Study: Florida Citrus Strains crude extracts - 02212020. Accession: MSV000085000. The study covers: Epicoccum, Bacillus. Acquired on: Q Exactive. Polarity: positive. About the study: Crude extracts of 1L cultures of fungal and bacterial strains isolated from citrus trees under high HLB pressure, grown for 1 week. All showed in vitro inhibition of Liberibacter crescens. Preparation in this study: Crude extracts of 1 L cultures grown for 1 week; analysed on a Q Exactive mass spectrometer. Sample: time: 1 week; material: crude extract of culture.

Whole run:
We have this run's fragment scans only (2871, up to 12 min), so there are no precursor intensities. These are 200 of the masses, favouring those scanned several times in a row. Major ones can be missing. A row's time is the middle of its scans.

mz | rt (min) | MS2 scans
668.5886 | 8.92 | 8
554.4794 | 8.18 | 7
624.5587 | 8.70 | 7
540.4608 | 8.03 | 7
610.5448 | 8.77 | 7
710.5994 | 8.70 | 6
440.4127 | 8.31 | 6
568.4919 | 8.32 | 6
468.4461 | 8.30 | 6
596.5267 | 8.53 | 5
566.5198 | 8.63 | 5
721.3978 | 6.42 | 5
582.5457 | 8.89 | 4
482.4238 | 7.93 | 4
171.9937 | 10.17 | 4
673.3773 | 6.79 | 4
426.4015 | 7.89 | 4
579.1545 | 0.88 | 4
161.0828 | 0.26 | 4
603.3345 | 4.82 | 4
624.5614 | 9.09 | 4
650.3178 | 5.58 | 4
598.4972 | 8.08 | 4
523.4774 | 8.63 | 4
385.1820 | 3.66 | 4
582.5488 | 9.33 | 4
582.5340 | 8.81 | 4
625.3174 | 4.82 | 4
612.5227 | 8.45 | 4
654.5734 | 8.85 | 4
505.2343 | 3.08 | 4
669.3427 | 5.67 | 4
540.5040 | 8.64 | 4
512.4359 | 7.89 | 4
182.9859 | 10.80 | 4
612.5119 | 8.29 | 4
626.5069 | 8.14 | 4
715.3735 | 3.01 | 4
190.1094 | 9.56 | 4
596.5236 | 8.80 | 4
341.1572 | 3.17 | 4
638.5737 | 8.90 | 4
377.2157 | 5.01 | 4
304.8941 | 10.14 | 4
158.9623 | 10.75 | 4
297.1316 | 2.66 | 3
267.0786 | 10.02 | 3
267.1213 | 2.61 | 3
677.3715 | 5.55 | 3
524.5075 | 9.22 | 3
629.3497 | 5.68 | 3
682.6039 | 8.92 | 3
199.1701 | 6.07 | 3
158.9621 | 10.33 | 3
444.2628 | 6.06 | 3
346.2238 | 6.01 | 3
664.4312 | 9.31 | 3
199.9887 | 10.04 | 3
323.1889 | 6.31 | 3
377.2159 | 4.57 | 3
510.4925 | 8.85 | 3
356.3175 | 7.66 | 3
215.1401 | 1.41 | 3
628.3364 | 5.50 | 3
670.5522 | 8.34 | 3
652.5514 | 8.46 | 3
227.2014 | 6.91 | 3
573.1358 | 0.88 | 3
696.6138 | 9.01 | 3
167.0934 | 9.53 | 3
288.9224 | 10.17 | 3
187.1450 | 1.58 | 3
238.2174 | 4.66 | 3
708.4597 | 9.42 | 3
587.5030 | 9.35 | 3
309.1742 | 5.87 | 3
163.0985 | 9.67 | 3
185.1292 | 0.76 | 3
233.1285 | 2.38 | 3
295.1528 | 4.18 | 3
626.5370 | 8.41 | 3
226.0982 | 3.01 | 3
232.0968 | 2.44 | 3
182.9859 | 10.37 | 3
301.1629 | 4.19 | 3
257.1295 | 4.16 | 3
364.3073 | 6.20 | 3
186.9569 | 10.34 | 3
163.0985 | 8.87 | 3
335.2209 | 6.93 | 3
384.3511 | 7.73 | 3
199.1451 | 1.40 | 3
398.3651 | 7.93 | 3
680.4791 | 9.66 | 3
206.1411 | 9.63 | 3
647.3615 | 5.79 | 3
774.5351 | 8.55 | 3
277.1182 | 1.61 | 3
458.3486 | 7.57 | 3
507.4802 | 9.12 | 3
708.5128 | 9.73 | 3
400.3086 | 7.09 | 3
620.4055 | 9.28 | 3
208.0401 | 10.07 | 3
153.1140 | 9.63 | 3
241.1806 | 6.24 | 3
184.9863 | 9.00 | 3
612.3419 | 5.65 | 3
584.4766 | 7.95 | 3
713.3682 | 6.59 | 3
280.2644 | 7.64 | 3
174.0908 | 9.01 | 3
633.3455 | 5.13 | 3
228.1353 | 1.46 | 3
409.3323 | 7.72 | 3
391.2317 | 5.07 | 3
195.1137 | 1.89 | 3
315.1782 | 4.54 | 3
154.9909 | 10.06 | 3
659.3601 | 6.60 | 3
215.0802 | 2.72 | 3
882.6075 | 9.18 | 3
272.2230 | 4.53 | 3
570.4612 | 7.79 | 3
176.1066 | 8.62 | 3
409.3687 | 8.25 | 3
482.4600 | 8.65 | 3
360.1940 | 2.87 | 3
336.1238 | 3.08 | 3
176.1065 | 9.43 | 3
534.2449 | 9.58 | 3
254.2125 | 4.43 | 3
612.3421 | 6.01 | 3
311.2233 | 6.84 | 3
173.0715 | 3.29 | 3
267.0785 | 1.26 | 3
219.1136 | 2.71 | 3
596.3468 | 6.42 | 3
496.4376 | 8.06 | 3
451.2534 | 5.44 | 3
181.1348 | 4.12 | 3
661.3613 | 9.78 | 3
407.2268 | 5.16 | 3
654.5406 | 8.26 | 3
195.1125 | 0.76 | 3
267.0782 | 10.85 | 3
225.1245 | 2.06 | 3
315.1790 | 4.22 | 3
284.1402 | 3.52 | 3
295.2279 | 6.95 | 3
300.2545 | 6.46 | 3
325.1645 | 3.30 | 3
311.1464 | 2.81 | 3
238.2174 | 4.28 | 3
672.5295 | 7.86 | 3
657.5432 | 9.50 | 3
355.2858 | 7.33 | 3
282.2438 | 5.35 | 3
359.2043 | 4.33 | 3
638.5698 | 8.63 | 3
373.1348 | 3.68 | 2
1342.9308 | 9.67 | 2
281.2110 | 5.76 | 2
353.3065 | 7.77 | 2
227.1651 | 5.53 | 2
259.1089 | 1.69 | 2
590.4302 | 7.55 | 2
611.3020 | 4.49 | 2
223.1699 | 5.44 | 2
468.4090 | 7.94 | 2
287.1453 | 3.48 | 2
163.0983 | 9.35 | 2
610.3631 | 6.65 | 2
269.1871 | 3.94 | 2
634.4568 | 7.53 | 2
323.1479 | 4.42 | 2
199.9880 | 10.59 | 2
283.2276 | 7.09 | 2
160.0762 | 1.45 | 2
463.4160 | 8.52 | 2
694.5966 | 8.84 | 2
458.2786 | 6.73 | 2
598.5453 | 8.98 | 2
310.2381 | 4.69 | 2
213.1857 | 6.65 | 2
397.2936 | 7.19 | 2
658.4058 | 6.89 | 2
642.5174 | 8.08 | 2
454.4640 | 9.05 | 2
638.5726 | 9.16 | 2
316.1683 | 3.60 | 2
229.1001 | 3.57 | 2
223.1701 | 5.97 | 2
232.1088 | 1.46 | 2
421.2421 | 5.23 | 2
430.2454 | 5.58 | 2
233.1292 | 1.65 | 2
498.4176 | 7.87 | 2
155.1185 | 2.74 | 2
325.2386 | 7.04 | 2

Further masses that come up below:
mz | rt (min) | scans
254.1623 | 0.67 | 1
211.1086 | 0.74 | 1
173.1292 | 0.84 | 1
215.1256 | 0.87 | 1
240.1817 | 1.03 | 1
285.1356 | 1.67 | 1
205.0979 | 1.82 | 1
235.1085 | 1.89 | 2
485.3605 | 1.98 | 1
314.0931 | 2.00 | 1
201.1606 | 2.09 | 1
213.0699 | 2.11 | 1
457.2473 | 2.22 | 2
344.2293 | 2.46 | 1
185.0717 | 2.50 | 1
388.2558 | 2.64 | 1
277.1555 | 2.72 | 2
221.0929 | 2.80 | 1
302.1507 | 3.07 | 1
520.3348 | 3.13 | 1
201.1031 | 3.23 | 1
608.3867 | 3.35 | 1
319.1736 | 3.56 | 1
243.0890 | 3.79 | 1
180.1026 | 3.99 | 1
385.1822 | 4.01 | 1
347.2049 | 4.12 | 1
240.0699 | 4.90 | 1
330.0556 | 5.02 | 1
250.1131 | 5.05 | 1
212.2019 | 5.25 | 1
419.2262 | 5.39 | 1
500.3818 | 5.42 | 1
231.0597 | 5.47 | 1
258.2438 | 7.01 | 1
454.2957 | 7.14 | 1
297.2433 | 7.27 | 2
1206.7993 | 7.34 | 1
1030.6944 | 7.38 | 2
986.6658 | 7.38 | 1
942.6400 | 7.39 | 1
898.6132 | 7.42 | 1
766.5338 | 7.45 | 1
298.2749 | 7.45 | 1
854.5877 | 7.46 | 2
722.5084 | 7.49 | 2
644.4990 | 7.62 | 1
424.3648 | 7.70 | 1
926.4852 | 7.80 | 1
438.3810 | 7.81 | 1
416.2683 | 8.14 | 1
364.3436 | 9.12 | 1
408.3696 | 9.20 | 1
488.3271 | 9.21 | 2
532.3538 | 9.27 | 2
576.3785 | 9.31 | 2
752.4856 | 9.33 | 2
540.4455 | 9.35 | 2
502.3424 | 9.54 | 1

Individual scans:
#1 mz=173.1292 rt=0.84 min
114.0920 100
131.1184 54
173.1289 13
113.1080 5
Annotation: [M+H]+ of C8H16N2O2, probably N-(4-acetamidobutyl)acetamide, CC(=O)NCCCCNC(C)=O.
Fragment ions: 173.1289 precursor | 131.1184 C6H15N2O+ (C2H2O lost) | 114.0920 C6H12NO+ from *CCCCNC(C)=O | 113.1080 C6H13N2+ (C2H4O2 lost)
Candidates for C8H16N2O2 [M+H]+, with the chance of each: 0.78 N-(4-acetamidobutyl)acetamide, CC(=O)NCCCCNC(C)=O | 0.22 not listed

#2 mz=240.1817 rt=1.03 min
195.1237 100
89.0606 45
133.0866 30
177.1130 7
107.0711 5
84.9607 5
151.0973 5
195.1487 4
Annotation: [M+NH4]+ of C10H22O5, probably 3,6,9,12-Tetraoxatetradecan-1-ol, CCOCCOCCOCCOCCO.
Fragment ions: 195.1237 C8H19O5+ (C2H7N lost) | 177.1130 C8H17O4+ | 151.0973 C6H15O4+ from *OCCOCCOCCO | 107.0711 C4H11O3+ from *OCCOCCO | 89.0606 C4H9O2+
Candidates for C10H22O5 [M+NH4]+, with the chance of each: 0.72 3,6,9,12-Tetraoxatetradecan-1-ol, CCOCCOCCOCCOCCO | 0.28 not listed

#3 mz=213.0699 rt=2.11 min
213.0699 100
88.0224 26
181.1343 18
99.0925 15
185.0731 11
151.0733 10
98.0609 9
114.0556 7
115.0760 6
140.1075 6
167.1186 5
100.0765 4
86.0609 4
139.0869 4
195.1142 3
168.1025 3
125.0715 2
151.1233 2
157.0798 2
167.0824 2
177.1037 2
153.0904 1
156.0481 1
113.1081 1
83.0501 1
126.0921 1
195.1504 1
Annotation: [M+H]+ of C9H12N2O2S; a weak lead is 5-thia-1,7-diazatricyclo[7.3.0.03,7]dodecane-2,8-dione, O=C1C2CSCN2C(=O)C2CCCN12 or something close to it. Class: Carboxylic acids and derivatives. This scan alone may not settle the call.
Fragment ions: 213.0699 precursor | 167.0824 C8H11N2O2+ (CH2S lost) | 157.0798 C7H13N2S+ (C2O2 lost) | 156.0481 C7H10NOS+ (C2H3NO lost) | 139.0869 C7H11N2O+ (C2H2OS lost) | 126.0921 C7H12NO+ (C2HNOS lost) | 125.0715 C6H9N2O+ (C3H4OS lost) | 115.0760 C6H11O2+ (C3H2N2S lost) | 114.0556 C5H8NO2+ (C4H5NS lost) | 113.1081 C6H13N2+ (C3O2S lost) | 100.0765 C5H10NO+ (C4H3NOS lost) | 99.0925 C5H11N2+ (C4H2O2S lost) | 98.0609 C5H8NO+ (C4H5NOS lost) | 88.0224 C3H6NS+ (C6H7NO2 lost) | 86.0609 C4H8NO+ (C5H5NOS lost) | 83.0501 C5H7O+ (C4H6N2OS lost)

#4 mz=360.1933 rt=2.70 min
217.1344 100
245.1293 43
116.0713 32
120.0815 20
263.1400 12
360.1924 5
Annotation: [M+H]+ of C19H25N3O4; probably Pro-Phe-Pro, O=C(NC(Cc1ccccc1)C(=O)N1CCCC1C(=O)O)C1CCCN1 or a near isomer.
Fragment ions: 360.1924 precursor | 263.1400 C14H19N2O3+ (C5H7NO lost) | 245.1293 C14H17N2O2+ (C5H9NO2 lost) | 217.1344 C13H17N2O+ (C6H9NO3 lost) | 120.0815 C8H10N+ | 116.0713 C5H10NO2+

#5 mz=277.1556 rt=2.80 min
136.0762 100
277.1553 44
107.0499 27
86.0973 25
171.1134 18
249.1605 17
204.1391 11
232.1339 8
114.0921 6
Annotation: Level 2: Cyclo(Tyr-Leu) | C15H20N2O3 | [M+H]+ | CC(C)CC1NC(=O)C(Cc2ccc(O)cc2)NC1=O A positional isomer or stereoisomer could give the same spectrum.
Fragment ions: 277.1553 precursor | 249.1605 C14H21N2O2+ (CO lost) | 232.1339 C14H18NO2+ (CH3NO lost) | 204.1391 C13H18NO+ (C2H3NO2 lost) | 171.1134 C8H15N2O2+ (C7H6O lost) | 136.0762 C8H10NO+ (C7H11NO2 lost) | 114.0921 C6H12NO+ (C9H9NO2 lost) | 107.0499 C7H7O+ (C8H14N2O2 lost) | 86.0973 C5H12N+ (C10H9NO3 lost)

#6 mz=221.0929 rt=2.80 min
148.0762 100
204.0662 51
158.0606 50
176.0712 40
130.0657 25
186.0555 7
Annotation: [M+H]+ of C11H12N2O3; best candidate, uncertain: Oxindolylalanine, NC(CC1C(=O)Nc2ccccc21)C(=O)O.
Fragment ions: 204.0662 C11H10NO3+ (NH3 lost) | 186.0555 C11H8NO2+ (H2O + NH3 lost) | 176.0712 C10H10NO2+ (CH3NO lost) | 158.0606 C10H8NO+ (CH5NO2 lost) | 148.0762 C9H10NO+ (C2H3NO2 lost) | 130.0657 C9H8N+ (C2H5NO3 lost)
Candidates for C11H12N2O3 [M+H]+, with the chance of each: 0.57 Oxindolylalanine, NC(CC1C(=O)Nc2ccccc21)C(=O)O | 0.04 2-amino-3-(5-hydroxy-1H-indol-4-yl)propanoic acid, NC(Cc1c(O)ccc2[nH]ccc12)C(=O)O | 0.03 3-(4-oxo-2,3-dihydro-1H-quinazolin-2-yl)propanoic acid, O=C(O)CCC1NC(=O)c2ccccc2N1 | 0.36 not listed

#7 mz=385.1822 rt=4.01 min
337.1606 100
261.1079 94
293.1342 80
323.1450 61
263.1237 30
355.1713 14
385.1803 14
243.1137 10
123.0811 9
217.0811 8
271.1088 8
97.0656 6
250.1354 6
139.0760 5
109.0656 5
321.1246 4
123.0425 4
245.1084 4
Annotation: [M+Na]+ of C13H26N6O6; best candidate, uncertain: COCN(CO)c1nc(N(CO)COC)nc(N(COC)COC)n1.
Fragment ions: 385.1803 precursor | 355.1713 C12H24N6NaO5+ (CH2O lost) | 337.1606 C12H22N6NaO4+ (CH4O2 lost) | 323.1450 C11H20N6NaO4+ (C2H6O2 lost) | 293.1342 C10H18N6NaO3+ (C3H8O3 lost) | 217.0811 C6H14N2NaO5+ (C7H12N4O lost) | 139.0760 C8H11O2+ | 123.0811 C8H11O+ | 109.0656 C7H9O+ | 97.0656 C6H9O+
Candidates for C13H26N6O6 [M+Na]+, with the chance of each: 0.51 COCN(CO)c1nc(N(CO)COC)nc(N(COC)COC)n1 | 0.10 COCN(COC)c1nc(N(CO)CO)nc(N(COC)COC)n1 | 0.39 not listed

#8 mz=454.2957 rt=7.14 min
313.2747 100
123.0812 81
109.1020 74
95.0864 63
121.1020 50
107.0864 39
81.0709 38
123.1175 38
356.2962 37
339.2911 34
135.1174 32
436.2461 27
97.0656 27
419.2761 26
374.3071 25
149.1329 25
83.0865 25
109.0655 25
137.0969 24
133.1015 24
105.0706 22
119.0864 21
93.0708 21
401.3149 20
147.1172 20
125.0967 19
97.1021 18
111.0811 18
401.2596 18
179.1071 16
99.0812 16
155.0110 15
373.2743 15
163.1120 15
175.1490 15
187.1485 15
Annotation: Level 3: LPE 16:0 | C21H44NO7P | [M+H]+. The spectrum gives chain length, not branching or attachment site.
Fragment ions: 313.2747 C19H37O3+ (C2H8NO4P lost) | 187.1485 C14H19+ | 179.1071 C11H15O2+ | 175.1490 C13H19+ | 163.1120 C11H15O+ | 155.0110 C3H8O5P+ | 149.1329 C11H17+ | 147.1172 C11H15+ | 137.0969 C9H13O+ | 135.1174 C10H15+ | 133.1015 C10H13+ | 125.0967 C8H13O+ | 123.1175 C9H15+ | 123.0812 C8H11O+ | 121.1020 C9H13+ | 119.0864 C9H11+ | 111.0811 C7H11O+ | 109.1020 C8H13+ | 109.0655 C7H9O+ | 107.0864 C8H11+ | 105.0706 C8H9+ | 99.0812 C6H11O+ | 97.1021 C7H13+ | 97.0656 C6H9O+ | 95.0864 C7H11+ | 93.0708 C7H9+ | 83.0865 C6H11+ | 81.0709 C6H9+

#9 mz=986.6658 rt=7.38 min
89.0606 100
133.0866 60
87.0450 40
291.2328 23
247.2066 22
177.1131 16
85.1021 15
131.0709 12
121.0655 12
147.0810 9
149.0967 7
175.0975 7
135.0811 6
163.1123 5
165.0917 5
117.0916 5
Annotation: [M+NH4]+ of C49H92O18; best candidate, uncertain: CCCCCCCCCc1ccc(OCCOCCOCCOCCOCCOCCOCCOCCOCCOCCOCCOCCOCCOCCOCCOCCOCCO)cc1.
Fragment ions: 291.2328 C19H31O2+ | 247.2066 C17H27O+ | 177.1131 C8H17O4+ | 175.0975 C8H15O4+ | 165.0917 C10H13O2+ | 163.1123 C11H15O+ | 149.0967 C10H13O+ | 147.0810 C10H11O+ | 135.0811 C9H11O+ | 133.0866 C6H13O3+ | 131.0709 C6H11O3+ | 121.0655 C8H9O+ | 117.0916 C6H13O2+ | 89.0606 C4H9O2+ | 87.0450 C4H7O2+ | 85.1021 C6H13+
Candidates for C49H92O18 [M+NH4]+, with the chance of each: 0.60 CCCCCCCCCc1ccc(OCCOCCOCCOCCOCCOCCOCCOCCOCCOCCOCCOCCOCCOCCOCCOCCOCCO)cc1 | 0.40 not listed

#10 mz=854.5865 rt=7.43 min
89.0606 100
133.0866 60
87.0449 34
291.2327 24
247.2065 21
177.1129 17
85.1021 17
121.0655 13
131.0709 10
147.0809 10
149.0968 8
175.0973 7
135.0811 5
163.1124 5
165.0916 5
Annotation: [M+NH4]+ of C43H80O15; a weak lead is CCCCCCCCCc1ccc(OCCOCCOCCOCCOCCOCCOCCOCCOCCOCCOCCOCCOCCOCCO)cc1 or something close to it.
Fragment ions: 291.2327 C19H31O2+ | 247.2065 C17H27O+ | 177.1129 C8H17O4+ | 175.0973 C8H15O4+ | 165.0916 C10H13O2+ | 163.1124 C11H15O+ | 149.0968 C10H13O+ | 147.0809 C10H11O+ | 135.0811 C9H11O+ | 133.0866 C6H13O3+ | 131.0709 C6H11O3+ | 121.0655 C8H9O+ | 89.0606 C4H9O2+ | 87.0449 C4H7O2+ | 85.1021 C6H13+
Candidates for C43H80O15 [M+NH4]+, with the chance of each: 0.33 CCCCCCCCCc1ccc(OCCOCCOCCOCCOCCOCCOCCOCCOCCOCCOCCOCCOCCOCCO)cc1 | 0.06 CCC(C)CCC(CC)c1ccc(OCCOCCOCCOCCOCCOCCOCCOCCOCCOCCOCCOCCOCCOCCO)cc1 | 0.04 CCCCCCC(C)(C)c1ccc(OCCOCCOCCOCCOCCOCCOCCOCCOCCOCCOCCOCCOCCOCCO)cc1 | 0.57 not listed

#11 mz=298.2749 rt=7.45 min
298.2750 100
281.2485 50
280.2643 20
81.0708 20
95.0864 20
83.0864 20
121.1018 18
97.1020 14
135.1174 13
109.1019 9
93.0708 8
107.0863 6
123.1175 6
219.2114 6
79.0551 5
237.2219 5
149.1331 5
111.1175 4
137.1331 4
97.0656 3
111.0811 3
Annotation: A weak lead: NAE 16:1, C18H35NO2, [M+H]+.
Fragment ions: 298.2750 precursor | 281.2485 C18H33O2+ (NH3 lost) | 280.2643 C18H34NO+ (H2O lost) | 237.2219 C16H29O+ (C2H7NO lost) | 219.2114 C16H27+ | 149.1331 C11H17+ | 137.1331 C10H17+ (C8H19NO2 lost) | 135.1174 C10H15+ | 123.1175 C9H15+ (C9H21NO2 lost) | 121.1018 C9H13+ | 111.1175 C8H15+ (C10H21NO2 lost) | 111.0811 C7H11O+ (C11H25NO lost) | 109.1019 C8H13+ (C10H23NO2 lost) | 107.0863 C8H11+ | 97.1020 C7H13+ | 97.0656 C6H9O+ | 95.0864 C7H11+ | 93.0708 C7H9+ | 83.0864 C6H11+ | 81.0708 C6H9+ | 79.0551 C6H7+

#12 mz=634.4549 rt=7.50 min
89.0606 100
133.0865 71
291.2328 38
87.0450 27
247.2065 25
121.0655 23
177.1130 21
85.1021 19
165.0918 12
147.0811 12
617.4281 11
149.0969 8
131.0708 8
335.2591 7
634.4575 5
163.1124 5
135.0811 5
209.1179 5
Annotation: C33H60O10, seen as [M+NH4]+. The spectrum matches Nonoxynol-9, CCCCCCCCCc1ccc(OCCOCCOCCOCCOCCOCCOCCOCCOCCO)cc1 (MSI level 2).
Fragment ions: 634.4575 precursor | 617.4281 C33H61O10+ (NH3 lost) | 335.2591 C21H35O3+ from *CCOCCOCCOc1ccc(CCCCCCCCC)cc1 | 291.2328 C19H31O2+ from *CCOCCOc1ccc(CCCCCCCCC)cc1 | 247.2065 C17H27O+ from *CCOc1ccc(CCCCCCCCC)cc1 | 209.1179 C12H17O3+ | 177.1130 C8H17O4+ from *CCOCCOCCOCCO | 165.0918 C10H13O2+ | 163.1124 C11H15O+ | 149.0969 C10H13O+ | 147.0811 C10H11O+ | 135.0811 C9H11O+ | 133.0865 C6H13O3+ from *CCOCCOCCO | 131.0708 C6H11O3+ | 121.0655 C8H9O+ | 89.0606 C4H9O2+ from *CCOCCO | 87.0450 C4H7O2+ | 85.1021 C6H13+ from *CCCCCC

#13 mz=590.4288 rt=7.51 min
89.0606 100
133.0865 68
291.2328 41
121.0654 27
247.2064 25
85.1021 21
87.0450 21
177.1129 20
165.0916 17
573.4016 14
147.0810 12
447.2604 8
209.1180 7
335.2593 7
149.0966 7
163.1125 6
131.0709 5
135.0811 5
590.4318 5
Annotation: [M+NH4]+ of C31H56O9; a weak lead is CCCCCCCCCc1ccc(OCCOCCOCCOCCOCCOCCOCCOCCO)cc1 or something close to it.
Fragment ions: 590.4318 precursor | 573.4016 C31H57O9+ (NH3 lost) | 447.2604 C22H39O9+ (C9H21N lost) | 291.2328 C19H31O2+ | 247.2064 C17H27O+ | 209.1180 C12H17O3+ | 165.0916 C10H13O2+ | 163.1125 C11H15O+ | 149.0966 C10H13O+ | 147.0810 C10H11O+ | 135.0811 C9H11O+ | 131.0709 C6H11O3+ | 121.0654 C8H9O+ | 87.0450 C4H7O2+ | 85.1021 C6H13+
Candidates for C31H56O9 [M+NH4]+, with the chance of each: 0.30 CCCCCCCCCc1ccc(OCCOCCOCCOCCOCCOCCOCCOCCO)cc1 | 0.20 CCCCCCC(C)(C)c1ccc(OCCOCCOCCOCCOCCOCCOCCOCCO)cc1 | 0.50 not listed

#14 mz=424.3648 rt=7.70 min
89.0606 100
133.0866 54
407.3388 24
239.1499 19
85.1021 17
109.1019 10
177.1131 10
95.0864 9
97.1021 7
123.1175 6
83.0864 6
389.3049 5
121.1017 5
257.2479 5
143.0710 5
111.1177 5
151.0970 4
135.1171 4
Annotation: [M+NH4]+ of C22H46O6: Laureth-5, CCCCCCCCCCCCOCCOCCOCCOCCOCCO, or an isomer much like it.
Fragment ions: 407.3388 C22H47O6+ (NH3 lost) | 239.1499 C10H23O6+ (C12H27N lost) | 151.0970 C6H15O4+ | 143.0710 C7H11O3+ | 135.1171 C10H15+ | 123.1175 C9H15+ | 121.1017 C9H13+ | 111.1177 C8H15+ | 109.1019 C8H13+ | 97.1021 C7H13+ | 95.0864 C7H11+ | 85.1021 C6H13+ | 83.0864 C6H11+
Candidates for C22H46O6 [M+NH4]+, with the chance of each: 0.39 Laureth-5, CCCCCCCCCCCCOCCOCCOCCOCCOCCO | 0.61 not listed

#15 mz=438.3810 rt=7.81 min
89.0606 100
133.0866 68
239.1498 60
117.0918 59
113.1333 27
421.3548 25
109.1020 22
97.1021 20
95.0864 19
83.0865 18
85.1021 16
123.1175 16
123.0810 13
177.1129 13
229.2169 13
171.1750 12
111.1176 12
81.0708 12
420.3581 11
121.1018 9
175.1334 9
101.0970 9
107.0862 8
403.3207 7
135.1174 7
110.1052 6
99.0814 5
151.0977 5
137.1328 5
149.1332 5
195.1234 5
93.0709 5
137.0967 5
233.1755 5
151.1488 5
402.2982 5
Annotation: [M+NH4]+ of C23H48O6; a weak lead is 2-[2-[2-[2-(2-tridecoxyethoxy)ethoxy]ethoxy]ethoxy]ethanol, CCCCCCCCCCCCCOCCOCCOCCOCCOCCO or something close to it. Class: Organooxygen compounds.
Fragment ions: 421.3548 C23H49O6+ (NH3 lost) | 239.1498 C10H23O6+ (C13H29N lost) | 233.1755 C12H25O4+ | 229.2169 C14H29O2+ | 195.1234 C8H19O5+ | 175.1334 C9H19O3+ | 171.1750 C11H23O+ | 151.1488 C11H19+ | 151.0977 C6H15O4+ | 149.1332 C11H17+ | 137.1328 C10H17+ | 137.0967 C9H13O+ | 135.1174 C10H15+ | 123.1175 C9H15+ | 123.0810 C8H11O+ | 121.1018 C9H13+ | 117.0918 C6H13O2+ | 113.1333 C8H17+ | 111.1176 C8H15+ | 109.1020 C8H13+ | 107.0862 C8H11+ | 101.0970 C6H13O+ | 99.0814 C6H11O+ | 97.1021 C7H13+ | 95.0864 C7H11+ | 93.0709 C7H9+ | 85.1021 C6H13+ | 83.0865 C6H11+ | 81.0708 C6H9+
Candidates for C23H48O6 [M+NH4]+, with the chance of each: 0.29 2-[2-[2-[2-(2-tridecoxyethoxy)ethoxy]ethoxy]ethoxy]ethanol, CCCCCCCCCCCCCOCCOCCOCCOCCOCCO | 0.71 not listed

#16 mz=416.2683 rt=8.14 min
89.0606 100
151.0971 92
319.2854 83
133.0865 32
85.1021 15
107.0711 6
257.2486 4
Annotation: [M+NH4]+ of C18H38O7S; a weak lead is 2-[2-(2-dodecoxyethoxy)ethoxy]ethyl hydrogen sulfate, CCCCCCCCCCCCOCCOCCOCCOS(=O)(=O)O or something close to it.
Fragment ions: 319.2854 C18H39O4+ (H3NO3S lost) | 257.2486 C16H33O2+ | 151.0971 C6H15O4+ | 133.0865 C6H13O3+ | 107.0711 C4H11O3+ | 89.0606 C4H9O2+ | 85.1021 C6H13+

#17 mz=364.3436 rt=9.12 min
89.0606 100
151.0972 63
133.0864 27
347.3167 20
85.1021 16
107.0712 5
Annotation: [M+NH4]+ of C20H42O4; a weak lead is 2-[2-(2-tetradecoxyethoxy)ethoxy]ethanol, CCCCCCCCCCCCCCOCCOCCOCCO or something close to it. Class: Organooxygen compounds.
Fragment ions: 347.3167 C20H43O4+ (NH3 lost) | 151.0972 C6H15O4+ | 107.0712 C4H11O3+ | 85.1021 C6H13+
Candidates for C20H42O4 [M+NH4]+, with the chance of each: 0.44 2-[2-(2-tetradecoxyethoxy)ethoxy]ethanol, CCCCCCCCCCCCCCOCCOCCOCCO | 0.56 not listed

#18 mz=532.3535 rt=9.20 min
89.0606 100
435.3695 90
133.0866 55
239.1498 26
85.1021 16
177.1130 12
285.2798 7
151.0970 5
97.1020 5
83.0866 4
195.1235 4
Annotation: [M+NH4]+ of C24H50O9S; a weak lead is CCCCCCCCCCCCCCOCCOCCOCCOCCOCCOS(=O)(=O)O or something close to it. Class: Organic sulfuric acids and derivatives.
Fragment ions: 435.3695 C24H51O6+ (H3NO3S lost) | 285.2798 C18H37O2+ | 239.1498 C10H23O6+ | 195.1235 C8H19O5+ | 177.1130 C8H17O4+ | 151.0970 C6H15O4+ | 133.0866 C6H13O3+ | 97.1020 C7H13+ | 89.0606 C4H9O2+ | 85.1021 C6H13+ | 83.0866 C6H11+

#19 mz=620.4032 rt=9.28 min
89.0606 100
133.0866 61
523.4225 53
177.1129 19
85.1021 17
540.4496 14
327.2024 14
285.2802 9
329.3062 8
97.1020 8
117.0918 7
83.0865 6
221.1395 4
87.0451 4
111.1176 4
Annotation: [M+NH4]+ of C28H58O11S; probably CCCCCCCCCCCCCCOCCOCCOCCOCCOCCOCCOCCOS(=O)(=O)O or a near isomer. Class: Organic sulfuric acids and derivatives.
Fragment ions: 523.4225 C28H59O8+ (H3NO3S lost) | 329.3062 C20H41O3+ | 327.2024 C14H31O8+ | 285.2802 C18H37O2+ | 221.1395 C10H21O5+ | 177.1129 C8H17O4+ | 133.0866 C6H13O3+ | 117.0918 C6H13O2+ | 111.1176 C8H15+ | 97.1020 C7H13+ | 89.0606 C4H9O2+ | 87.0451 C4H7O2+ | 85.1021 C6H13+ | 83.0865 C6H11+

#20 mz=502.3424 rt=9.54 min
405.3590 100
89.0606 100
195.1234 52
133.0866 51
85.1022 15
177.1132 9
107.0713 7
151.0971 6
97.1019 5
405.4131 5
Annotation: [M+NH4]+ of C23H48O8S; a weak lead is CCCCCCCCCCCCCCCOCCOCCOCCOCCOS(=O)(=O)O or something close to it. Class: Organic sulfuric acids and derivatives.
Fragment ions: 405.3590 C23H49O5+ (H3NO3S lost) | 195.1234 C8H19O5+ | 177.1132 C8H17O4+ | 151.0971 C6H15O4+ | 133.0866 C6H13O3+ | 107.0713 C4H11O3+ | 97.1019 C7H13+ | 89.0606 C4H9O2+ | 85.1022 C6H13+

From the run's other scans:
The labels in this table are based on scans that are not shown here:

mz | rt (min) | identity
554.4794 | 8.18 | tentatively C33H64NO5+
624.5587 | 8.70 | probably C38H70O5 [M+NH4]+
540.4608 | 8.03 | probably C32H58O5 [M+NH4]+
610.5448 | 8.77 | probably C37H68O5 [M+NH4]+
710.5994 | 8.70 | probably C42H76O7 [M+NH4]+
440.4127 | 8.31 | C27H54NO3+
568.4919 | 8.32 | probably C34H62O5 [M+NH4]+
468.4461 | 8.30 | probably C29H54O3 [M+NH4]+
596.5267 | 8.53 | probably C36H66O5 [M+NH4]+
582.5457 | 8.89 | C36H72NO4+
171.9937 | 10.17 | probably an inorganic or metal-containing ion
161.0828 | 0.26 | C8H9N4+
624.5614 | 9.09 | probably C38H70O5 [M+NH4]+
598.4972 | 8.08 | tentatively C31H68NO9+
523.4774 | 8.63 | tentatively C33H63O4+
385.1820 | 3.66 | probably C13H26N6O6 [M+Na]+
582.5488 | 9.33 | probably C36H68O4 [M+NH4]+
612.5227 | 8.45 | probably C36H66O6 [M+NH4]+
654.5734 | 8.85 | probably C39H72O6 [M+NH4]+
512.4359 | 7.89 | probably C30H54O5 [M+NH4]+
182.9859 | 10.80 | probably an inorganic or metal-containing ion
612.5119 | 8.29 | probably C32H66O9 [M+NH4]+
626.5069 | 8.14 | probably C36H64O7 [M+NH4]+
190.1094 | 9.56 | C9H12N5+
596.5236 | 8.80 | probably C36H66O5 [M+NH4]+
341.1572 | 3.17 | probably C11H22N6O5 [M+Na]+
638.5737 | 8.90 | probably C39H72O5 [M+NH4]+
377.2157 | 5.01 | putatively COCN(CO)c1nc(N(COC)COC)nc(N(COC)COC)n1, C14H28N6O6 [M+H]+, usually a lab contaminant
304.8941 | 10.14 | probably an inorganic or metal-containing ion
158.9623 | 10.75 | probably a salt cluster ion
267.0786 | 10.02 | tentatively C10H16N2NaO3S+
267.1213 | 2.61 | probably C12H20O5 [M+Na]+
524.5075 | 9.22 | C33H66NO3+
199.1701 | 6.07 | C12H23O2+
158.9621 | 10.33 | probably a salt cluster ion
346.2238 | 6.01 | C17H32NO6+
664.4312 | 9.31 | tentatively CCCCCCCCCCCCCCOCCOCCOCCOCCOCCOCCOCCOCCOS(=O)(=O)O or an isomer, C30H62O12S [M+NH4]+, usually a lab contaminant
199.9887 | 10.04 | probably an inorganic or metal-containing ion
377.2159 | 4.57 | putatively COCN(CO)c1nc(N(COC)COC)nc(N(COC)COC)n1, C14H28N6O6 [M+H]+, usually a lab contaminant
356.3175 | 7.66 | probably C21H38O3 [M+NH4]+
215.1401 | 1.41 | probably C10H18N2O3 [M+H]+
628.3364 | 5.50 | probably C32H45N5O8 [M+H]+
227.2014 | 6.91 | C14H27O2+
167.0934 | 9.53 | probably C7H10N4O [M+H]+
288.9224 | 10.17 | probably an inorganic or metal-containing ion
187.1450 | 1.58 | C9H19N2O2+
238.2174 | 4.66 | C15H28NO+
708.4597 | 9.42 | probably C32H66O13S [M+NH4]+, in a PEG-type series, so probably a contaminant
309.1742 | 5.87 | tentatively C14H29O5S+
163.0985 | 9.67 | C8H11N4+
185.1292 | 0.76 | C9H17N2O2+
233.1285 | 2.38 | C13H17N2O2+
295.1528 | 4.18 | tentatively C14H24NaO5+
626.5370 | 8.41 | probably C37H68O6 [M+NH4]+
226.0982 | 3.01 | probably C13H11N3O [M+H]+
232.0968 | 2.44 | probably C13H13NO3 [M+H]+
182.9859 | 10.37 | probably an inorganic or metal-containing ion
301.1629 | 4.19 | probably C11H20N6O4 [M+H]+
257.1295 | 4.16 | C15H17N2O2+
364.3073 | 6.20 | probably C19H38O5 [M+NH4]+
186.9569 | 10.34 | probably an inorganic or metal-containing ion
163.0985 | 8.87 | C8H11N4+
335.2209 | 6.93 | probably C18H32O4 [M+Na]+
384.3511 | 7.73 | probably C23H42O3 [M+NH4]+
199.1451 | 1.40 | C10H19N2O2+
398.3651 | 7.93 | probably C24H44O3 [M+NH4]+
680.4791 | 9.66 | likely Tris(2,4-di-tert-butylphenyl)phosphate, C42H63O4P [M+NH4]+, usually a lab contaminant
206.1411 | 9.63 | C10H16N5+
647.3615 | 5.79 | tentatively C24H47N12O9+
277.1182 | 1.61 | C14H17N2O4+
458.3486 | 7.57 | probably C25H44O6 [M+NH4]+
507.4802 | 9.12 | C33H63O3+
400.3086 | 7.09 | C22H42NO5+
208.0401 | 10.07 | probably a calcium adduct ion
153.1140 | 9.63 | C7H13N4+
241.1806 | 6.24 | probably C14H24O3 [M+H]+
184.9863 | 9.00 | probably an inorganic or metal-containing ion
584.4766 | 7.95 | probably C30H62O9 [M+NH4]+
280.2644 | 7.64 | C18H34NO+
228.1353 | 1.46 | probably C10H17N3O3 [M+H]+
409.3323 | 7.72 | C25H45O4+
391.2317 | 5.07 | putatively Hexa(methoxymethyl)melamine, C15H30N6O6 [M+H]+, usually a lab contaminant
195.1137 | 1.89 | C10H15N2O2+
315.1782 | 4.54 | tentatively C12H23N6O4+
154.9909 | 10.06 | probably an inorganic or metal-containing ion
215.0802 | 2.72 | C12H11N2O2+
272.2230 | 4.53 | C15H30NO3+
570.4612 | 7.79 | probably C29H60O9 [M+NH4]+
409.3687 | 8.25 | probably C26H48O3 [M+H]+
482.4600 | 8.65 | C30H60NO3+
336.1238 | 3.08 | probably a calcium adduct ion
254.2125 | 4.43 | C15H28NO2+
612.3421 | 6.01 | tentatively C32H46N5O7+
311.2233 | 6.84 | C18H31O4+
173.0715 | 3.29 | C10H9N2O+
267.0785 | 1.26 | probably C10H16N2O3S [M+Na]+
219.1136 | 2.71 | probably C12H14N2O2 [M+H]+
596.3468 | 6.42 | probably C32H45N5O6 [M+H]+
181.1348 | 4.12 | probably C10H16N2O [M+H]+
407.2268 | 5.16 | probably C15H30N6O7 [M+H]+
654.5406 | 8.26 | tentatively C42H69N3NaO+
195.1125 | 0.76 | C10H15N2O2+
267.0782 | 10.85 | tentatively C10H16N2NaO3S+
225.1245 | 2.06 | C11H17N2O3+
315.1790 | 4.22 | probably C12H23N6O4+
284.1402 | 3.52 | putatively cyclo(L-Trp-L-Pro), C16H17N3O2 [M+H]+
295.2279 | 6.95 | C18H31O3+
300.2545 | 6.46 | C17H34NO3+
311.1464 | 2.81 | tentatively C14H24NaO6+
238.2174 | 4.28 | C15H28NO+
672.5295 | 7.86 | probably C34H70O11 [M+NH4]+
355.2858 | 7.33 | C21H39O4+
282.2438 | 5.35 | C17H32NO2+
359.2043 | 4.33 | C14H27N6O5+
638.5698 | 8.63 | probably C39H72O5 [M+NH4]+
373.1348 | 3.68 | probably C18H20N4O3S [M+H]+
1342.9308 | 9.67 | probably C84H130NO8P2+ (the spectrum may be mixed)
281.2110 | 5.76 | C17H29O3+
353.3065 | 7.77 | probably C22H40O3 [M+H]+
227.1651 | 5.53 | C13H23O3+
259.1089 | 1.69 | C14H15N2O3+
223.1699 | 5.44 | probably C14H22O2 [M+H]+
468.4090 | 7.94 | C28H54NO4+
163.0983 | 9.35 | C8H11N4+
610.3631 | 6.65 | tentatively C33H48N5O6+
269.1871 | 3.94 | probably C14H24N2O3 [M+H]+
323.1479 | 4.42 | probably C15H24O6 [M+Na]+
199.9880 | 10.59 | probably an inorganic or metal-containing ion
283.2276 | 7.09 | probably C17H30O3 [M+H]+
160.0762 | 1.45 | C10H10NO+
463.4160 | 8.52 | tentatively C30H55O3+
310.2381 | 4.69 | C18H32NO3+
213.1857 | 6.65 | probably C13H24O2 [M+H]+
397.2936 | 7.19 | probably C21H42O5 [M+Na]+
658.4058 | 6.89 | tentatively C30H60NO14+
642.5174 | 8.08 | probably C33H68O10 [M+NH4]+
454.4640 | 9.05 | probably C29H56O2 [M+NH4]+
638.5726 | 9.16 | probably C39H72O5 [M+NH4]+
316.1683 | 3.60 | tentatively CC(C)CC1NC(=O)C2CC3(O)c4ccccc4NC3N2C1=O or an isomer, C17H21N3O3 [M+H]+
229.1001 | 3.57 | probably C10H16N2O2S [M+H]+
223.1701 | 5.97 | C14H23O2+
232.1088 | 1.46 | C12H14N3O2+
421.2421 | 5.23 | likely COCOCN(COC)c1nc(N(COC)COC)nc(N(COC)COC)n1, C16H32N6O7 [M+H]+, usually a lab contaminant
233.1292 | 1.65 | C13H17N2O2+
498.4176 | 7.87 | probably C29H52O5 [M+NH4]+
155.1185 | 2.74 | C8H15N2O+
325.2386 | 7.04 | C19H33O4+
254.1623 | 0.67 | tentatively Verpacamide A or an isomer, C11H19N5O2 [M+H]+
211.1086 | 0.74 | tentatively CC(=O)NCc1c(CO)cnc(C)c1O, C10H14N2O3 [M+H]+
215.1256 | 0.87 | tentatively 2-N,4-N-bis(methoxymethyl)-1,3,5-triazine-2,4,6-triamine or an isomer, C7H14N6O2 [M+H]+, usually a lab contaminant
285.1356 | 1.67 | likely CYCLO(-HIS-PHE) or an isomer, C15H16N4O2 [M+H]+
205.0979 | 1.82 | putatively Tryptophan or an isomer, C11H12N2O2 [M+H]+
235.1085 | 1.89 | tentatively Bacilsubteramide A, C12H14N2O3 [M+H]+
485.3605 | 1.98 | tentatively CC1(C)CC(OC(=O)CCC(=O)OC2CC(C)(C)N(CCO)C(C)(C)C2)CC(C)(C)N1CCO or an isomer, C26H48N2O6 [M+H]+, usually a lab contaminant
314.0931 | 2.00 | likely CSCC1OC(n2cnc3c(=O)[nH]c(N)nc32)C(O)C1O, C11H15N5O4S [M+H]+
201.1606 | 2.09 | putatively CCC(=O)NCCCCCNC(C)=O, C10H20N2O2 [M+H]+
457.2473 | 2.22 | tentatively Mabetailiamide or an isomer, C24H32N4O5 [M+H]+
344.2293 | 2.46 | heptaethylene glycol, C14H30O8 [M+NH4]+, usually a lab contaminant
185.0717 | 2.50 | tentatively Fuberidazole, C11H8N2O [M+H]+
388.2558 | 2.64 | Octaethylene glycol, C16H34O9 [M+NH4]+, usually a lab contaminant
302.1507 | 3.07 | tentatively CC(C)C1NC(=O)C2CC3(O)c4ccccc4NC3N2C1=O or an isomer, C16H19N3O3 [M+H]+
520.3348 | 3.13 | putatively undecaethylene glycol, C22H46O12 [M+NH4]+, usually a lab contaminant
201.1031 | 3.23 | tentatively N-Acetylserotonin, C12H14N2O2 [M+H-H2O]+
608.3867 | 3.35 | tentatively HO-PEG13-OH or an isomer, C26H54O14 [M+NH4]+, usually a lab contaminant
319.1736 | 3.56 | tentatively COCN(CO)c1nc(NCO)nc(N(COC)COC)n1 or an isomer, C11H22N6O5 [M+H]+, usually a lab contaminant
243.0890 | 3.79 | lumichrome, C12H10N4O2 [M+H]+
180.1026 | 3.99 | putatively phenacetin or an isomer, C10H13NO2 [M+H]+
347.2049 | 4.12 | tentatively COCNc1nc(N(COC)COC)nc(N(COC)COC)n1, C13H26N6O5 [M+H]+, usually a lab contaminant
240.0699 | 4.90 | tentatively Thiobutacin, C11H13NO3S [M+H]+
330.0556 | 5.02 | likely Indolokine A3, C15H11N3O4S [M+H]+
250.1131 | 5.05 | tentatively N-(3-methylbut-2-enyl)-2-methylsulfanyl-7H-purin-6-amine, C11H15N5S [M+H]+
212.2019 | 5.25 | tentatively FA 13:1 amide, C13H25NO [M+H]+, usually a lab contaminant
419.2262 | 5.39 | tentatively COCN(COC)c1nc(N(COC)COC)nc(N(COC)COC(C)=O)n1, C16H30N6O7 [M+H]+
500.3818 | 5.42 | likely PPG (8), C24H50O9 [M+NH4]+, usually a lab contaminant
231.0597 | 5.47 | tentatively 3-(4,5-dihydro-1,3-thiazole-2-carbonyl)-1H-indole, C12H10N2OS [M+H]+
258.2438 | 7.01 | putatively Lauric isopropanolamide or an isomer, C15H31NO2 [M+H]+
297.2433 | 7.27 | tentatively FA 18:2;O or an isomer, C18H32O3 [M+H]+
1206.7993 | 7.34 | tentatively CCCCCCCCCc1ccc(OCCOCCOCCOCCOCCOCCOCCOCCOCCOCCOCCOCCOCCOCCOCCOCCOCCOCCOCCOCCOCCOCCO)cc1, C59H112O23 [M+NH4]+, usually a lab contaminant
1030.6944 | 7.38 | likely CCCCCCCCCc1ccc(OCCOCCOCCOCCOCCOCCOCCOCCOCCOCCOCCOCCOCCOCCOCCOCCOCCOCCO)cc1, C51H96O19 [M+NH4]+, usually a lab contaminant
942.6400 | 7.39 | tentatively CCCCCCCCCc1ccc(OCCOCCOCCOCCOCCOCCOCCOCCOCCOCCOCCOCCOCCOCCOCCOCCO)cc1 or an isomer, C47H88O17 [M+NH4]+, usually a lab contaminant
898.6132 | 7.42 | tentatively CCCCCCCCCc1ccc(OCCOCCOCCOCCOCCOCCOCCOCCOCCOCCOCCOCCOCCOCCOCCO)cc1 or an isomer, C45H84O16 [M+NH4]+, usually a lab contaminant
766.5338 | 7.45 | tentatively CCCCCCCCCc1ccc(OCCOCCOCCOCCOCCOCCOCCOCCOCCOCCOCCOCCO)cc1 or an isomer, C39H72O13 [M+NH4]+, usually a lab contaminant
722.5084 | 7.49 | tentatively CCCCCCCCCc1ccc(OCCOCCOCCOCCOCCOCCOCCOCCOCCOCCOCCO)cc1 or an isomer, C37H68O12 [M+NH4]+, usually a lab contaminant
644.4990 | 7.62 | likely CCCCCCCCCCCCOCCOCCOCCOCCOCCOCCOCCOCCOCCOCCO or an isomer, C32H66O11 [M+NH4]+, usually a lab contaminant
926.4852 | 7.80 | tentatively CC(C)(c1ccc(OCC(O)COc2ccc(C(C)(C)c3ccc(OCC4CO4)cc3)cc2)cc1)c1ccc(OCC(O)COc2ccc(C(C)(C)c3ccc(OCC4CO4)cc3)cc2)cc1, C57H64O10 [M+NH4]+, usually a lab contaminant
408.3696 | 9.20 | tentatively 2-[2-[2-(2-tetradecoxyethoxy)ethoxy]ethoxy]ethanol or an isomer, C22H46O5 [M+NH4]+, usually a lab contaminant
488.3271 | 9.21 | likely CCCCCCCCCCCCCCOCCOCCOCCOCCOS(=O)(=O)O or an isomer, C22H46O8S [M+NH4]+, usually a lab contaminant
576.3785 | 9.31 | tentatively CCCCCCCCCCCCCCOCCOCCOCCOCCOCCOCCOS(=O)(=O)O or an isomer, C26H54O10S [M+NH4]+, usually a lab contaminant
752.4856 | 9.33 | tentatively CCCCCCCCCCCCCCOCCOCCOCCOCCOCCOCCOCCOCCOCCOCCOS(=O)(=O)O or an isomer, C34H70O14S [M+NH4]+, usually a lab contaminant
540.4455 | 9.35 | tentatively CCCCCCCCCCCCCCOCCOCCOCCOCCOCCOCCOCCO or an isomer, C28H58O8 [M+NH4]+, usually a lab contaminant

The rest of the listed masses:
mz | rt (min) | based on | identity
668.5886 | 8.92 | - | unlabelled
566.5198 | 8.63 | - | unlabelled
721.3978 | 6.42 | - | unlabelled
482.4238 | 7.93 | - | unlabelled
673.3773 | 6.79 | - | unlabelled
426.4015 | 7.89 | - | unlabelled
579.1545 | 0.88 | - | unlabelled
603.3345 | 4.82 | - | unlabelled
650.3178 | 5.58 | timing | probably [M+Na]+ of the molecule that gives 628.3364 (C32H45N5O8)
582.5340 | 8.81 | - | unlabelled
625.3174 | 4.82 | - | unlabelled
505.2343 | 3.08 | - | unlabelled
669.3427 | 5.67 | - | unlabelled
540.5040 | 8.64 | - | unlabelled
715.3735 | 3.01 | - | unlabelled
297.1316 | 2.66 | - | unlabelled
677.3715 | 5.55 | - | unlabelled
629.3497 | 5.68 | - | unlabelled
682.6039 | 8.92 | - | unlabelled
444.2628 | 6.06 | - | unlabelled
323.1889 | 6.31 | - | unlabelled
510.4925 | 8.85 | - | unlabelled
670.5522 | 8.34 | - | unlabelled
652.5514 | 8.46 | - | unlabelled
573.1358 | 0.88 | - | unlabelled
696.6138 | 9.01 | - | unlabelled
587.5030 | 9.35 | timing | probably [M+Na]+ of the molecule that gives 582.5488 (C36H68O4)
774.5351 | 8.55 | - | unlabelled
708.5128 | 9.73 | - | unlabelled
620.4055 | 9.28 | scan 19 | likely CCCCCCCCCCCCCCOCCOCCOCCOCCOCCOCCOCCOS(=O)(=O)O or an isomer, C28H58O11S [M+NH4]+, usually a lab contaminant
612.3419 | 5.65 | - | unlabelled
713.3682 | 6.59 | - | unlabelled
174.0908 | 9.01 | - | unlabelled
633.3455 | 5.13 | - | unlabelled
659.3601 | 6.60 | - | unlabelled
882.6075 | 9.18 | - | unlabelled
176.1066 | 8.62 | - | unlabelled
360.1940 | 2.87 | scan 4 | likely Pro-Phe-Pro or an isomer, C19H25N3O4 [M+H]+
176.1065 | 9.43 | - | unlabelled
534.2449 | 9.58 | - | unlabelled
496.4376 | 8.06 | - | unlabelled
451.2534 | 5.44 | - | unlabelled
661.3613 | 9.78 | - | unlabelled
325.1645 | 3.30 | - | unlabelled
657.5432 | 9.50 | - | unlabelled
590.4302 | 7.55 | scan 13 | tentatively CCCCCCCCCc1ccc(OCCOCCOCCOCCOCCOCCOCCOCCO)cc1 or an isomer, C31H56O9 [M+NH4]+, usually a lab contaminant
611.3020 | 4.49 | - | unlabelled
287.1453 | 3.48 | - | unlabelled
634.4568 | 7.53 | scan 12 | putatively Nonoxynol-9, C33H60O10 [M+NH4]+, usually a lab contaminant
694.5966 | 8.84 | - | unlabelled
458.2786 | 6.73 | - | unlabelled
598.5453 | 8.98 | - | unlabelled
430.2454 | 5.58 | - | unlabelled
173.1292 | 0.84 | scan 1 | likely N-(4-acetamidobutyl)acetamide, C8H16N2O2 [M+H]+
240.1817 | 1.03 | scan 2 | likely 3,6,9,12-Tetraoxatetradecan-1-ol, C10H22O5 [M+NH4]+, usually a lab contaminant
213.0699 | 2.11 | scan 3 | tentatively 5-thia-1,7-diazatricyclo[7.3.0.03,7]dodecane-2,8-dione or an isomer, C9H12N2O2S [M+H]+
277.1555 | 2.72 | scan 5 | putatively Cyclo(Tyr-Leu) or an isomer, C15H20N2O3 [M+H]+
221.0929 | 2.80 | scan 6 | tentatively Oxindolylalanine, C11H12N2O3 [M+H]+
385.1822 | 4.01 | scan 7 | tentatively COCN(CO)c1nc(N(CO)COC)nc(N(COC)COC)n1, C13H26N6O6 [M+Na]+, usually a lab contaminant
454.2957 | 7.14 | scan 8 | LPE 16:0, C21H44NO7P [M+H]+
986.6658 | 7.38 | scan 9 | tentatively CCCCCCCCCc1ccc(OCCOCCOCCOCCOCCOCCOCCOCCOCCOCCOCCOCCOCCOCCOCCOCCOCCO)cc1, C49H92O18 [M+NH4]+, usually a lab contaminant
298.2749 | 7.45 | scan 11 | tentatively NAE 16:1, C18H35NO2 [M+H]+
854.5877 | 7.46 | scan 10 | tentatively CCCCCCCCCc1ccc(OCCOCCOCCOCCOCCOCCOCCOCCOCCOCCOCCOCCOCCOCCO)cc1 or an isomer, C43H80O15 [M+NH4]+, usually a lab contaminant
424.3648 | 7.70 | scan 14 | Laureth-5 or an isomer, C22H46O6 [M+NH4]+, usually a lab contaminant
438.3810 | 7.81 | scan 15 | tentatively 2-[2-[2-[2-(2-tridecoxyethoxy)ethoxy]ethoxy]ethoxy]ethanol or an isomer, C23H48O6 [M+NH4]+, usually a lab contaminant
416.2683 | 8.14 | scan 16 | tentatively 2-[2-(2-dodecoxyethoxy)ethoxy]ethyl hydrogen sulfate or an isomer, C18H38O7S [M+NH4]+, usually a lab contaminant
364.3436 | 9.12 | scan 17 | tentatively 2-[2-(2-tetradecoxyethoxy)ethoxy]ethanol or an isomer, C20H42O4 [M+NH4]+, usually a lab contaminant
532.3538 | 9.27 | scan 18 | tentatively CCCCCCCCCCCCCCOCCOCCOCCOCCOCCOS(=O)(=O)O or an isomer, C24H50O9S [M+NH4]+, usually a lab contaminant
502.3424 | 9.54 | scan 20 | tentatively CCCCCCCCCCCCCCCOCCOCCOCCOCCOS(=O)(=O)O or an isomer, C23H48O8S [M+NH4]+, usually a lab contaminant

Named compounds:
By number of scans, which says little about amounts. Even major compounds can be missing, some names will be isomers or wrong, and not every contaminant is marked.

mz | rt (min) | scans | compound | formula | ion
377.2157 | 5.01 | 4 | putatively COCN(CO)c1nc(N(COC)COC)nc(N(COC)COC)n1, usually a lab contaminant | C14H28N6O6 | [M+H]+
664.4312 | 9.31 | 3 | tentatively CCCCCCCCCCCCCCOCCOCCOCCOCCOCCOCCOCCOCCOS(=O)(=O)O or an isomer, usually a lab contaminant | C30H62O12S | [M+NH4]+
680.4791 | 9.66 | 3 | likely Tris(2,4-di-tert-butylphenyl)phosphate, usually a lab contaminant | C42H63O4P | [M+NH4]+
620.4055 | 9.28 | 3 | likely CCCCCCCCCCCCCCOCCOCCOCCOCCOCCOCCOCCOS(=O)(=O)O or an isomer, usually a lab contaminant | C28H58O11S | [M+NH4]+
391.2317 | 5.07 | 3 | putatively Hexa(methoxymethyl)melamine, usually a lab contaminant | C15H30N6O6 | [M+H]+
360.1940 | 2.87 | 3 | likely Pro-Phe-Pro or an isomer | C19H25N3O4 | [M+H]+
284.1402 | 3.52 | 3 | putatively cyclo(L-Trp-L-Pro) | C16H17N3O2 | [M+H]+
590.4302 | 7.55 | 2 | tentatively CCCCCCCCCc1ccc(OCCOCCOCCOCCOCCOCCOCCOCCO)cc1 or an isomer, usually a lab contaminant | C31H56O9 | [M+NH4]+
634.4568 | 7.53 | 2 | putatively Nonoxynol-9, usually a lab contaminant | C33H60O10 | [M+NH4]+
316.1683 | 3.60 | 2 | tentatively CC(C)CC1NC(=O)C2CC3(O)c4ccccc4NC3N2C1=O or an isomer | C17H21N3O3 | [M+H]+
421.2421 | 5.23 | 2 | likely COCOCN(COC)c1nc(N(COC)COC)nc(N(COC)COC)n1, usually a lab contaminant | C16H32N6O7 | [M+H]+
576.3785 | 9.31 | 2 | tentatively CCCCCCCCCCCCCCOCCOCCOCCOCCOCCOCCOS(=O)(=O)O or an isomer, usually a lab contaminant | C26H54O10S | [M+NH4]+
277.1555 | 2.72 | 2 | putatively Cyclo(Tyr-Leu) or an isomer | C15H20N2O3 | [M+H]+
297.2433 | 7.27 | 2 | tentatively FA 18:2;O or an isomer | C18H32O3 | [M+H]+
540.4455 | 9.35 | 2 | tentatively CCCCCCCCCCCCCCOCCOCCOCCOCCOCCOCCOCCO or an isomer, usually a lab contaminant | C28H58O8 | [M+NH4]+
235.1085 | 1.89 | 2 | tentatively Bacilsubteramide A | C12H14N2O3 | [M+H]+
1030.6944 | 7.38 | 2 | likely CCCCCCCCCc1ccc(OCCOCCOCCOCCOCCOCCOCCOCCOCCOCCOCCOCCOCCOCCOCCOCCOCCOCCO)cc1, usually a lab contaminant | C51H96O19 | [M+NH4]+
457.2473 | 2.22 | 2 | tentatively Mabetailiamide or an isomer | C24H32N4O5 | [M+H]+
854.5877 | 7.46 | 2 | tentatively CCCCCCCCCc1ccc(OCCOCCOCCOCCOCCOCCOCCOCCOCCOCCOCCOCCOCCOCCO)cc1 or an isomer, usually a lab contaminant | C43H80O15 | [M+NH4]+
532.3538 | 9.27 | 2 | tentatively CCCCCCCCCCCCCCOCCOCCOCCOCCOCCOS(=O)(=O)O or an isomer, usually a lab contaminant | C24H50O9S | [M+NH4]+
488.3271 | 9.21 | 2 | likely CCCCCCCCCCCCCCOCCOCCOCCOCCOS(=O)(=O)O or an isomer, usually a lab contaminant | C22H46O8S | [M+NH4]+
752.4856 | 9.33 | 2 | tentatively CCCCCCCCCCCCCCOCCOCCOCCOCCOCCOCCOCCOCCOCCOCCOS(=O)(=O)O or an isomer, usually a lab contaminant | C34H70O14S | [M+NH4]+
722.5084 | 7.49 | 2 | tentatively CCCCCCCCCc1ccc(OCCOCCOCCOCCOCCOCCOCCOCCOCCOCCOCCO)cc1 or an isomer, usually a lab contaminant | C37H68O12 | [M+NH4]+
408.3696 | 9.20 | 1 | tentatively 2-[2-[2-(2-tetradecoxyethoxy)ethoxy]ethoxy]ethanol or an isomer, usually a lab contaminant | C22H46O5 | [M+NH4]+
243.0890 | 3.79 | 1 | lumichrome | C12H10N4O2 | [M+H]+
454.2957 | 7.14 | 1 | LPE 16:0 | C21H44NO7P | [M+H]+
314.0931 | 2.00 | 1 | likely CSCC1OC(n2cnc3c(=O)[nH]c(N)nc32)C(O)C1O | C11H15N5O4S | [M+H]+
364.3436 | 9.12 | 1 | tentatively 2-[2-(2-tetradecoxyethoxy)ethoxy]ethanol or an isomer, usually a lab contaminant | C20H42O4 | [M+NH4]+
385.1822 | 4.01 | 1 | tentatively COCN(CO)c1nc(N(CO)COC)nc(N(COC)COC)n1, usually a lab contaminant | C13H26N6O6 | [M+Na]+
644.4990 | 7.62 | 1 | likely CCCCCCCCCCCCOCCOCCOCCOCCOCCOCCOCCOCCOCCOCCO or an isomer, usually a lab contaminant | C32H66O11 | [M+NH4]+
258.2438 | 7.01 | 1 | putatively Lauric isopropanolamide or an isomer | C15H31NO2 | [M+H]+
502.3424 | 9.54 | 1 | tentatively CCCCCCCCCCCCCCCOCCOCCOCCOCCOS(=O)(=O)O or an isomer, usually a lab contaminant | C23H48O8S | [M+NH4]+
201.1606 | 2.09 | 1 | putatively CCC(=O)NCCCCCNC(C)=O | C10H20N2O2 | [M+H]+
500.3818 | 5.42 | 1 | likely PPG (8), usually a lab contaminant | C24H50O9 | [M+NH4]+
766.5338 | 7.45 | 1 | tentatively CCCCCCCCCc1ccc(OCCOCCOCCOCCOCCOCCOCCOCCOCCOCCOCCOCCO)cc1 or an isomer, usually a lab contaminant | C39H72O13 | [M+NH4]+
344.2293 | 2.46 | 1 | heptaethylene glycol, usually a lab contaminant | C14H30O8 | [M+NH4]+
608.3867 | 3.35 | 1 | tentatively HO-PEG13-OH or an isomer, usually a lab contaminant | C26H54O14 | [M+NH4]+
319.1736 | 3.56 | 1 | tentatively COCN(CO)c1nc(NCO)nc(N(COC)COC)n1 or an isomer, usually a lab contaminant | C11H22N6O5 | [M+H]+
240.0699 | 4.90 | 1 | tentatively Thiobutacin | C11H13NO3S | [M+H]+
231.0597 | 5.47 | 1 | tentatively 3-(4,5-dihydro-1,3-thiazole-2-carbonyl)-1H-indole | C12H10N2OS | [M+H]+
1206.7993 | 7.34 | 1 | tentatively CCCCCCCCCc1ccc(OCCOCCOCCOCCOCCOCCOCCOCCOCCOCCOCCOCCOCCOCCOCCOCCOCCOCCOCCOCCOCCOCCO)cc1, usually a lab contaminant | C59H112O23 | [M+NH4]+
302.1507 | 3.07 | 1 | tentatively CC(C)C1NC(=O)C2CC3(O)c4ccccc4NC3N2C1=O or an isomer | C16H19N3O3 | [M+H]+
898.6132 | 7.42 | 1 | tentatively CCCCCCCCCc1ccc(OCCOCCOCCOCCOCCOCCOCCOCCOCCOCCOCCOCCOCCOCCOCCO)cc1 or an isomer, usually a lab contaminant | C45H84O16 | [M+NH4]+
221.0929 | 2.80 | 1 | tentatively Oxindolylalanine | C11H12N2O3 | [M+H]+
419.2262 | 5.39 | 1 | tentatively COCN(COC)c1nc(N(COC)COC)nc(N(COC)COC(C)=O)n1 | C16H30N6O7 | [M+H]+
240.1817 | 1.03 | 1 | likely 3,6,9,12-Tetraoxatetradecan-1-ol, usually a lab contaminant | C10H22O5 | [M+NH4]+
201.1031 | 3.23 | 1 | tentatively N-Acetylserotonin | C12H14N2O2 | [M+H-H2O]+
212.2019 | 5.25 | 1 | tentatively FA 13:1 amide, usually a lab contaminant | C13H25NO | [M+H]+
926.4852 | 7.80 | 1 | tentatively CC(C)(c1ccc(OCC(O)COc2ccc(C(C)(C)c3ccc(OCC4CO4)cc3)cc2)cc1)c1ccc(OCC(O)COc2ccc(C(C)(C)c3ccc(OCC4CO4)cc3)cc2)cc1, usually a lab contaminant | C57H64O10 | [M+NH4]+
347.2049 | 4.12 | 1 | tentatively COCNc1nc(N(COC)COC)nc(N(COC)COC)n1, usually a lab contaminant | C13H26N6O5 | [M+H]+
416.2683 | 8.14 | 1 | tentatively 2-[2-(2-dodecoxyethoxy)ethoxy]ethyl hydrogen sulfate or an isomer, usually a lab contaminant | C18H38O7S | [M+NH4]+
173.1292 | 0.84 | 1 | likely N-(4-acetamidobutyl)acetamide | C8H16N2O2 | [M+H]+
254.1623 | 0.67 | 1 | tentatively Verpacamide A or an isomer | C11H19N5O2 | [M+H]+
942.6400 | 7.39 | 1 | tentatively CCCCCCCCCc1ccc(OCCOCCOCCOCCOCCOCCOCCOCCOCCOCCOCCOCCOCCOCCOCCOCCO)cc1 or an isomer, usually a lab contaminant | C47H88O17 | [M+NH4]+
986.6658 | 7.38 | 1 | tentatively CCCCCCCCCc1ccc(OCCOCCOCCOCCOCCOCCOCCOCCOCCOCCOCCOCCOCCOCCOCCOCCOCCO)cc1, usually a lab contaminant | C49H92O18 | [M+NH4]+
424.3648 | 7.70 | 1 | Laureth-5 or an isomer, usually a lab contaminant | C22H46O6 | [M+NH4]+
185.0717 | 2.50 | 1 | tentatively Fuberidazole | C11H8N2O | [M+H]+
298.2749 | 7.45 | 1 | tentatively NAE 16:1 | C18H35NO2 | [M+H]+
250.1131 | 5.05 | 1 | tentatively N-(3-methylbut-2-enyl)-2-methylsulfanyl-7H-purin-6-amine | C11H15N5S | [M+H]+
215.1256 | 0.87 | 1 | tentatively 2-N,4-N-bis(methoxymethyl)-1,3,5-triazine-2,4,6-triamine or an isomer, usually a lab contaminant | C7H14N6O2 | [M+H]+
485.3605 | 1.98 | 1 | tentatively CC1(C)CC(OC(=O)CCC(=O)OC2CC(C)(C)N(CCO)C(C)(C)C2)CC(C)(C)N1CCO or an isomer, usually a lab contaminant | C26H48N2O6 | [M+H]+
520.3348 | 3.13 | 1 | putatively undecaethylene glycol, usually a lab contaminant | C22H46O12 | [M+NH4]+
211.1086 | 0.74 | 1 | tentatively CC(=O)NCc1c(CO)cnc(C)c1O | C10H14N2O3 | [M+H]+
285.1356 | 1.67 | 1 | likely CYCLO(-HIS-PHE) or an isomer | C15H16N4O2 | [M+H]+
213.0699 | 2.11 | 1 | tentatively 5-thia-1,7-diazatricyclo[7.3.0.03,7]dodecane-2,8-dione or an isomer | C9H12N2O2S | [M+H]+
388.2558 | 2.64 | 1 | Octaethylene glycol, usually a lab contaminant | C16H34O9 | [M+NH4]+
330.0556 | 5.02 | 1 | likely Indolokine A3 | C15H11N3O4S | [M+H]+
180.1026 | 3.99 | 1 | putatively phenacetin or an isomer | C10H13NO2 | [M+H]+
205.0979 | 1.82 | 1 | putatively Tryptophan or an isomer | C11H12N2O2 | [M+H]+
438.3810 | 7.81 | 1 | tentatively 2-[2-[2-[2-(2-tridecoxyethoxy)ethoxy]ethoxy]ethoxy]ethanol or an isomer, usually a lab contaminant | C23H48O6 | [M+NH4]+